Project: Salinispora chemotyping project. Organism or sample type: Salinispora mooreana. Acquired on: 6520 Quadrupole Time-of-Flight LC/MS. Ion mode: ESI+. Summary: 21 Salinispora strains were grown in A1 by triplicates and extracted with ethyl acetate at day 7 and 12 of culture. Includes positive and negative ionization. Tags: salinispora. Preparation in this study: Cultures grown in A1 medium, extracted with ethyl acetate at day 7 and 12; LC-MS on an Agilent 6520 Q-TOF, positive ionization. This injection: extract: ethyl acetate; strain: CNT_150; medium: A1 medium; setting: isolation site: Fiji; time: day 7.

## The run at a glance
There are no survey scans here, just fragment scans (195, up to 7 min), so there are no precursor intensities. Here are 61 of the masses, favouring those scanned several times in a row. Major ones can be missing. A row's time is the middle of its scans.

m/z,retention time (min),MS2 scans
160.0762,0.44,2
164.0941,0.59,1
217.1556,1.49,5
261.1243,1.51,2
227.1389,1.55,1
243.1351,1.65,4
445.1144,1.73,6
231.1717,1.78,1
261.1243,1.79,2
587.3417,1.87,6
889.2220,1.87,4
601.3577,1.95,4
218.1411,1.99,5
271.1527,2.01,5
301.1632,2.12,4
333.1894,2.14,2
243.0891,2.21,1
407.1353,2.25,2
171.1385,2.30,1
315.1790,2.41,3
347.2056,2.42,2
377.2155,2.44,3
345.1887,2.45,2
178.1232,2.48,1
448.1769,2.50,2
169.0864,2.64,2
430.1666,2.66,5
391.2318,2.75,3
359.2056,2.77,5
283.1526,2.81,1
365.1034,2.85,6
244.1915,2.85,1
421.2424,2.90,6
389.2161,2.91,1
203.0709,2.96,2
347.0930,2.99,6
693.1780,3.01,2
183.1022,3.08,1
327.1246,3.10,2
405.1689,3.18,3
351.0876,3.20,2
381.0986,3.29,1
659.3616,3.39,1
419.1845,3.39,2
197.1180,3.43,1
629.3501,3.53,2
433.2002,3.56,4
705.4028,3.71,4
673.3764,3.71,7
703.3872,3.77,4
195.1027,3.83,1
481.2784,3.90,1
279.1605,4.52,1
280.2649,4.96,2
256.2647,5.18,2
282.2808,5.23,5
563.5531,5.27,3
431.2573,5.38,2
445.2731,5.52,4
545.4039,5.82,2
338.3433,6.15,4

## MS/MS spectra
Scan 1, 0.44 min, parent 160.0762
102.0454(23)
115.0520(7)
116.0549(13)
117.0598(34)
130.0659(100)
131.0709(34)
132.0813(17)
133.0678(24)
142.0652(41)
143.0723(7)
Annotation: Tentatively quinolin-4-ylmethanol, OCc1ccnc2ccccc12 (C10H9NO, [M+H]+). A better scan would help confirm this.
Annotated peaks: 102.0454 C8H6+•; 130.0659 C9H8N+ loss of CH2O; 132.0813 C9H10N+ loss of CO; 142.0652 C10H8N+ loss of H2O
Ranked candidates for C10H9NO [M+H]+: quinolin-4-ylmethanol, OCc1ccnc2ccccc12: 0.55; none of these: 0.45

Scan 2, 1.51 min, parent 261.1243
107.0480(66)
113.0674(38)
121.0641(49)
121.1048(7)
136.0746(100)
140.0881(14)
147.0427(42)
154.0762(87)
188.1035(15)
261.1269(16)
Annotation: Likely cyclo(tyrosyl-prolyl), O=C1NC(Cc2ccc(O)cc2)C(=O)N2CCCC12 or a close isomer (C14H16N2O3, [M+H]+).
Annotated peaks: 107.0480 C7H7O+; 121.0641 C8H9O+; 136.0746 C8H10NO+; 147.0427 C9H7O2+; 154.0762 C12H10+•
Ranked candidates for C14H16N2O3 [M+H]+: cyclo(tyrosyl-prolyl), O=C1NC(Cc2ccc(O)cc2)C(=O)N2CCCC12: 0.39; O=C1NC(Cc2cccc(O)c2)C(=O)N2CCCC12 (in silico): 0.03; none of these: 0.58

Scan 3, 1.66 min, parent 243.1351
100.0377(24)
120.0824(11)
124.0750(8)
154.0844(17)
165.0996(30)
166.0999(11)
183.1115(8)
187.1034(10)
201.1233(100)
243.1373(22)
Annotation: Likely formula C11H18N2O4 ([M+H]+, ion C11H19N2O4+). A better scan would help confirm this.
Annotated peaks: 124.0750 C7H10NO+; 183.1115 C9H15N2O2+ loss of C2H4O2; 201.1233 C9H17N2O3+ loss of C2H2O

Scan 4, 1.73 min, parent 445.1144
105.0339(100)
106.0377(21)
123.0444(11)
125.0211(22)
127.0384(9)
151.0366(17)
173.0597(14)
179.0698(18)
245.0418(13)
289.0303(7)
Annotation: Likely formula C22H20O10 ([M+H]+, ion C22H21O10+).
Annotated peaks: 105.0339 C7H5O+; 123.0444 C7H7O2+; 127.0384 C6H7O3+; 173.0597 C11H9O2+; 179.0698 C10H11O3+
Ranked candidates for C22H20O10 [M+H]+: Enterocin, COc1cc(C2C3(O)C(O)C4CC2(O)C(O)(C(=O)O4)C3C(=O)c2ccccc2)oc(=O)c1: 0.43; none of these: 0.57

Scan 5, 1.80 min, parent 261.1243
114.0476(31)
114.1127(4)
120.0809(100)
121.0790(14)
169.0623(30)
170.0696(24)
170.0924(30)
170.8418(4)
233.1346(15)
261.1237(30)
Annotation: Likely formula C14H16N2O3 ([M+H]+, ion C14H17N2O3+).
Annotated peaks: 120.0809 C8H10N+; 170.0696 C7H10N2O3+•; 261.1237 precursor
Ranked candidates for C14H16N2O3 [M+H]+: cyclo(Phe-4-Hyp), O=C1C(Cc2ccccc2)N=C(O)C2CC(O)CN12: 0.11; cyclo(-L-Phe-D-6-Hyp), O=C1C(Cc2ccccc2)N=C(O)C2(O)CCCN12: 0.05; none of these: 0.84

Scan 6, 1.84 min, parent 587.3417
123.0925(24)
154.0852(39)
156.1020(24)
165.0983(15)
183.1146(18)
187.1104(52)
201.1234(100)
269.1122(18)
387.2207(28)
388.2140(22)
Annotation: [M+H]+ of C26H46N6O9: desmethylenylnocardamine, O=C1CCC(=O)N(O)CCCCCNC(=O)CCC(=O)N(O)CCCCNC(=O)CCC(=O)N(O)CCCCCN1.
Annotated peaks: 123.0925 C7H11N2+; 154.0852 C8H12NO2+; 156.1020 C8H14NO2+; 165.0983 C4H13N4O3+; 201.1234 C9H17N2O3+
Ranked candidates for C26H46N6O9 [M+H]+: desmethylenylnocardamine, O=C1CCC(=O)N(O)CCCCCNC(=O)CCC(=O)N(O)CCCCNC(=O)CCC(=O)N(O)CCCCCN1: 0.98; none of these: 0.02

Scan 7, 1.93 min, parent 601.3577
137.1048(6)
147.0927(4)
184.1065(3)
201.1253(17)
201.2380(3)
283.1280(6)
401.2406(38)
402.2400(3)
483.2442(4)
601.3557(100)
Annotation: C27H48N6O9, [M+H]+: deferrioxamine E or an isomer (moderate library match). O=C1CCC(=O)N(O)CCCCCNC(=O)CCC(=O)N(O)CCCCCNC(=O)CCC(=O)N(O)CCCCCN1.
Annotated peaks: 201.1253 C12H15N3+•; 401.2406 C18H33N4O6+; 483.2442 C22H35N4O8+; 601.3557 precursor

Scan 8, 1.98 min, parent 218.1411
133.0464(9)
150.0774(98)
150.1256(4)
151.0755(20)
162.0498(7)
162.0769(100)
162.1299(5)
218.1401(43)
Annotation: Likely formula C11H15N5 ([M+H]+, ion C11H16N5+).
Annotated peaks: 150.0774 C6H8N5+ loss of C5H8; 162.0769 C7H8N5+ loss of C4H8; 218.1401 precursor
Ranked candidates for C11H15N5 [M+H]+: 9-methyl-N-(3-methylbut-2-enyl)purin-6-amine, CC(C)=CCNc1ncnc2c1ncn2C: 0.50; CC(C)=CCNc1ncnc2c1cnn2C: 0.07; 7-methyl-N-(3-methylbut-2-enyl)purin-6-amine, CC(C)=CCNc1ncnc2ncn(C)c12: 0.07; none of these: 0.36

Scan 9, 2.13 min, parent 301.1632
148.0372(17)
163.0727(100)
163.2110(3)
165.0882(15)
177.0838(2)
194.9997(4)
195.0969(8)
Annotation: Likely formula C11H20N6O4 ([M+H]+, ion C11H21N6O4+).
Annotated peaks: 148.0372 C6H4N4O+•; 163.0727 C6H7N6+; 165.0882 C6H9N6+
Ranked candidates: COCNc1nc(N(CO)COC)nc(N(CO)COC)n1 as [M+H-H2O]+: 0.18; COCNc1nc(NC(C)=O)nc(N(COC)COC)n1 as [M+H]+: 0.07; COCN(CO)c1nc(NCO)nc(N(COC)COC)n1 as [M+H-H2O]+: 0.06; COCNc1nc(N(C)COC)nc(N(C=O)COC)n1 as [M+H]+: 0.04; none of these: 0.65

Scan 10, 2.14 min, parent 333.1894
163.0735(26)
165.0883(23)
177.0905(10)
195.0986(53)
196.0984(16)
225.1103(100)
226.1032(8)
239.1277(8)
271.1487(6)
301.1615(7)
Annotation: Likely formula C12H24N6O5 ([M+H]+, ion C12H25N6O5+).
Annotated peaks: 165.0883 C6H9N6+; 195.0986 C6H15N2O5+; 225.1103 C10H15N3O3+•; 301.1615 C11H21N6O4+ loss of CH4O
Ranked candidates for C12H24N6O5 [M+H]+: COCN(COC)c1nc(NCO)nc(N(COC)COC)n1: 0.47; COCNc1nc(N(CO)COC)nc(N(COC)COC)n1: 0.30; none of these: 0.23

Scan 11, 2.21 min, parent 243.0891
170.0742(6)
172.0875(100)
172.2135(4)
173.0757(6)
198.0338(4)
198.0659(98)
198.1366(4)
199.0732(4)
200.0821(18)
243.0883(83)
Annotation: [M+H]+ of C12H10N4O2: lumichrome, Cc1cc2nc3[nH]c(=O)[nH]c(=O)c3nc2cc1C.
Annotated peaks: 172.0875 C10H10N3+ loss of C2HNO2; 198.0659 C11H8N3O+ loss of CH3NO; 200.0821 C11H10N3O+ loss of HNCO; 243.0883 precursor
Ranked candidates for C12H10N4O2 [M+H]+: lumichrome, Cc1cc2nc3[nH]c(=O)[nH]c(=O)c3nc2cc1C: 0.92; none of these: 0.08

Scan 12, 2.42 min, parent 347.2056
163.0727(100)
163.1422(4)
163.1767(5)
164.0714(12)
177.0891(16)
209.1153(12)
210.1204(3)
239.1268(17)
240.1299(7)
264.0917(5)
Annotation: Tentatively COCNc1nc(N(COC)COC)nc(N(COC)COC)n1 (C13H26N6O5, [M+H]+). Class: Triazines.
Annotated peaks: 163.0727 C6H7N6+; 164.0714 C9H10NO2+; 239.1268 C11H17N3O3+•
Ranked candidates for C13H26N6O5 [M+H]+: COCNc1nc(N(COC)COC)nc(N(COC)COC)n1: 0.68; none of these: 0.32

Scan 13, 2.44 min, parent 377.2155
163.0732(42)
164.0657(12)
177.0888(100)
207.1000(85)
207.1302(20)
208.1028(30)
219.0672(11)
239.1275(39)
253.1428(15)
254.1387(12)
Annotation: [M+H]+ of C14H28N6O6; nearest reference COCN(CO)c1nc(N(COC)COC)nc(N(COC)COC)n1, or a close isomer.
Annotated peaks: 163.0732 C6H7N6+; 177.0888 C7H9N6+; 253.1428 C12H19N3O3+•

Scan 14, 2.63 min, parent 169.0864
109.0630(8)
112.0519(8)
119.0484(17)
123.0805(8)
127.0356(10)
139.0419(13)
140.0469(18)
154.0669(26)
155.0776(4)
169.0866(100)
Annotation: Likely formula C9H12O3 ([M+H]+, ion C9H13O3+).

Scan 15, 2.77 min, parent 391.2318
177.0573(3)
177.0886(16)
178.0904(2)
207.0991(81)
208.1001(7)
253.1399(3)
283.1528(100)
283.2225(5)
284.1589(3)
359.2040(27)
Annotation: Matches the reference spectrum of Hexa(methoxymethyl)melamine. Formula C15H30N6O6, ion [M+H]+, structure c1(N(COC)COC)nc(N(COC)COC)nc(N(COC)COC)n1. A positional isomer or stereoisomer could give the same spectrum.
Annotated peaks: 177.0886 C7H9N6+; 207.0991 C8H11N6O+; 253.1399 C9H21N2O6+; 283.1528 C13H21N3O4+•; 359.2040 C14H27N6O5+ loss of CH4O

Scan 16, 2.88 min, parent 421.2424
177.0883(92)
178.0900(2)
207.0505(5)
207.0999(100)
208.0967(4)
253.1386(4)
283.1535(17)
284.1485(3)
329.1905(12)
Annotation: [M+H]+ of C16H32N6O7, probably COCOCN(COC)c1nc(N(COC)COC)nc(N(COC)COC)n1.
Annotated peaks: 177.0883 C7H9N6+
Ranked candidates for C16H32N6O7 [M+H]+: COCOCN(COC)c1nc(N(COC)COC)nc(N(COC)COC)n1: 0.75; none of these: 0.25

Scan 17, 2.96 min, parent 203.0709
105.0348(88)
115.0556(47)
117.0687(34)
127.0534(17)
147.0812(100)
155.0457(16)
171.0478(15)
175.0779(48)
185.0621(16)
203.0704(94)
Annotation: Likely formula C12H10O3 ([M+H]+, ion C12H11O3+).

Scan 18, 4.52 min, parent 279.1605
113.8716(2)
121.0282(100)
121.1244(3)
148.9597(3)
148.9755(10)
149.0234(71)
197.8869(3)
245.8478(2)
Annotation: [M+H]+ of C16H22O4; a weak lead is Dibutyl phthalate, CCCCOC(=O)c1ccccc1C(=O)OCCCC or something close to it.
Annotated peaks: 121.0282 C7H5O2+; 149.0234 C8H5O3+

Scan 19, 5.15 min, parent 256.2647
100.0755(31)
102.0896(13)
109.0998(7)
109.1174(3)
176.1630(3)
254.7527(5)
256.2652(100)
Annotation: Likely formula C16H33NO ([M+H]+, ion C16H34NO+).
Annotated peaks: 100.0755 C5H10NO+; 109.0998 C8H13+; 256.2652 precursor
Ranked candidates for C16H33NO [M+H]+: Palmitamide, CCCCCCCCCCCCCCCC(N)=O: 0.13; none of these: 0.87

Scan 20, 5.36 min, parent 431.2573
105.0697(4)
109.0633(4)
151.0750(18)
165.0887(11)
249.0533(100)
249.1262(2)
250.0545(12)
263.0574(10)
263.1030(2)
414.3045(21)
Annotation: Likely formula C22H39O6P ([M+H]+, ion C22H40O6P+).
Annotated peaks: 105.0697 C8H9+; 151.0750 C9H11O2+; 249.0533 C9H14O6P+
Ranked candidates for C22H39O6P [M+H]+: Salinipostin H, CCCCCCCCCCCCCOP1(=O)OCC2COC(=O)C2=C(CCC)O1: 0.48; none of these: 0.52

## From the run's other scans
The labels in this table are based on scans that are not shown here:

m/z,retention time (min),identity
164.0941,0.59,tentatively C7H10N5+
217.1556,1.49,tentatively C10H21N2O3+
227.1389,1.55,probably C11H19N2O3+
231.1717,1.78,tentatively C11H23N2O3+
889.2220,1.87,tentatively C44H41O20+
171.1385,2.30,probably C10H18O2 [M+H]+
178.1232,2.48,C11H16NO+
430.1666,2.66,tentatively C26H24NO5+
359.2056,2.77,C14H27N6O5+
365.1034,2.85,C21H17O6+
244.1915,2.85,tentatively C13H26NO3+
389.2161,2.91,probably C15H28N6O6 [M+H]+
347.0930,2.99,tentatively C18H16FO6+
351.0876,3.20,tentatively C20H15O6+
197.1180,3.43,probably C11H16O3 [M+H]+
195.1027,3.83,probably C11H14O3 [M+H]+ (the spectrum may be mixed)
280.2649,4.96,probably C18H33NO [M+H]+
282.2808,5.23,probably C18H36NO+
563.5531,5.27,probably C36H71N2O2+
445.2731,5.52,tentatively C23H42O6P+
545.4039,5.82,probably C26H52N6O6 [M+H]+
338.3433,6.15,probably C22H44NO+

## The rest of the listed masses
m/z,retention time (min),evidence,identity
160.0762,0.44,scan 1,"tentatively quinolin-4-ylmethanol, C10H9NO [M+H]+"
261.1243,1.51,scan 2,"likely cyclo(tyrosyl-prolyl) or an isomer, C14H16N2O3 [M+H]+"
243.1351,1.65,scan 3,probably C11H18N2O4 [M+H]+
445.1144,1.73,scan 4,probably C22H20O10 [M+H]+
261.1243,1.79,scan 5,probably C14H16N2O3 [M+H]+
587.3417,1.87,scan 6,"desmethylenylnocardamine, C26H46N6O9 [M+H]+"
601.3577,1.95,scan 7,"tentatively deferrioxamine E or an isomer, C27H48N6O9 [M+H]+"
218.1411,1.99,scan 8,probably C11H15N5 [M+H]+
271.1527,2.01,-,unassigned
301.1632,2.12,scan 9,probably C11H20N6O4 [M+H]+
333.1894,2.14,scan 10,probably C12H24N6O5 [M+H]+
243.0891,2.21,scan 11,"lumichrome, C12H10N4O2 [M+H]+"
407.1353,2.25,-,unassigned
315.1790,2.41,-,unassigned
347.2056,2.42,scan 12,"tentatively COCNc1nc(N(COC)COC)nc(N(COC)COC)n1, C13H26N6O5 [M+H]+, usually a lab contaminant"
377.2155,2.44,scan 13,"tentatively COCN(CO)c1nc(N(COC)COC)nc(N(COC)COC)n1 or an isomer, C14H28N6O6 [M+H]+, usually a lab contaminant"
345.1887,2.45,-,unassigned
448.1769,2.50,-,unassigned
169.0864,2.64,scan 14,probably C9H12O3 [M+H]+
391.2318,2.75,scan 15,"putatively Hexa(methoxymethyl)melamine, C15H30N6O6 [M+H]+, usually a lab contaminant"
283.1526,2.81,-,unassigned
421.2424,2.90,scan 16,"likely COCOCN(COC)c1nc(N(COC)COC)nc(N(COC)COC)n1, C16H32N6O7 [M+H]+, usually a lab contaminant"
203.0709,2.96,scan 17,probably C12H10O3 [M+H]+
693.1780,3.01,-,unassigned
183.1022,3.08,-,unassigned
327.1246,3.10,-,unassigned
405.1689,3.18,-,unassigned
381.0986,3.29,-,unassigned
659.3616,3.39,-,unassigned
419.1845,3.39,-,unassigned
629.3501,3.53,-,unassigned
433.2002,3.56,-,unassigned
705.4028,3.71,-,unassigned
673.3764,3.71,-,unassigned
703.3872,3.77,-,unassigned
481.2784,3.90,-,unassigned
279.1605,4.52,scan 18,"tentatively Dibutyl phthalate or an isomer, C16H22O4 [M+H]+, usually a lab contaminant"
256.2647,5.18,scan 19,probably C16H33NO [M+H]+
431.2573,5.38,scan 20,probably C22H39O6P [M+H]+

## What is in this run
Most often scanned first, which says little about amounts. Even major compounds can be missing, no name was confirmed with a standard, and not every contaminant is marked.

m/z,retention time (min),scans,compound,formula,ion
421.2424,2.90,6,"likely COCOCN(COC)c1nc(N(COC)COC)nc(N(COC)COC)n1, usually a lab contaminant",C16H32N6O7,[M+H]+
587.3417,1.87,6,desmethylenylnocardamine,C26H46N6O9,[M+H]+
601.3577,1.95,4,tentatively deferrioxamine E or an isomer,C27H48N6O9,[M+H]+
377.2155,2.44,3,"tentatively COCN(CO)c1nc(N(COC)COC)nc(N(COC)COC)n1 or an isomer, usually a lab contaminant",C14H28N6O6,[M+H]+
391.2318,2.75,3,"putatively Hexa(methoxymethyl)melamine, usually a lab contaminant",C15H30N6O6,[M+H]+
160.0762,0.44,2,tentatively quinolin-4-ylmethanol,C10H9NO,[M+H]+
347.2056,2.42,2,"tentatively COCNc1nc(N(COC)COC)nc(N(COC)COC)n1, usually a lab contaminant",C13H26N6O5,[M+H]+
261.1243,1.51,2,likely cyclo(tyrosyl-prolyl) or an isomer,C14H16N2O3,[M+H]+
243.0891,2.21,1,lumichrome,C12H10N4O2,[M+H]+
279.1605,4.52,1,"tentatively Dibutyl phthalate or an isomer, usually a lab contaminant",C16H22O4,[M+H]+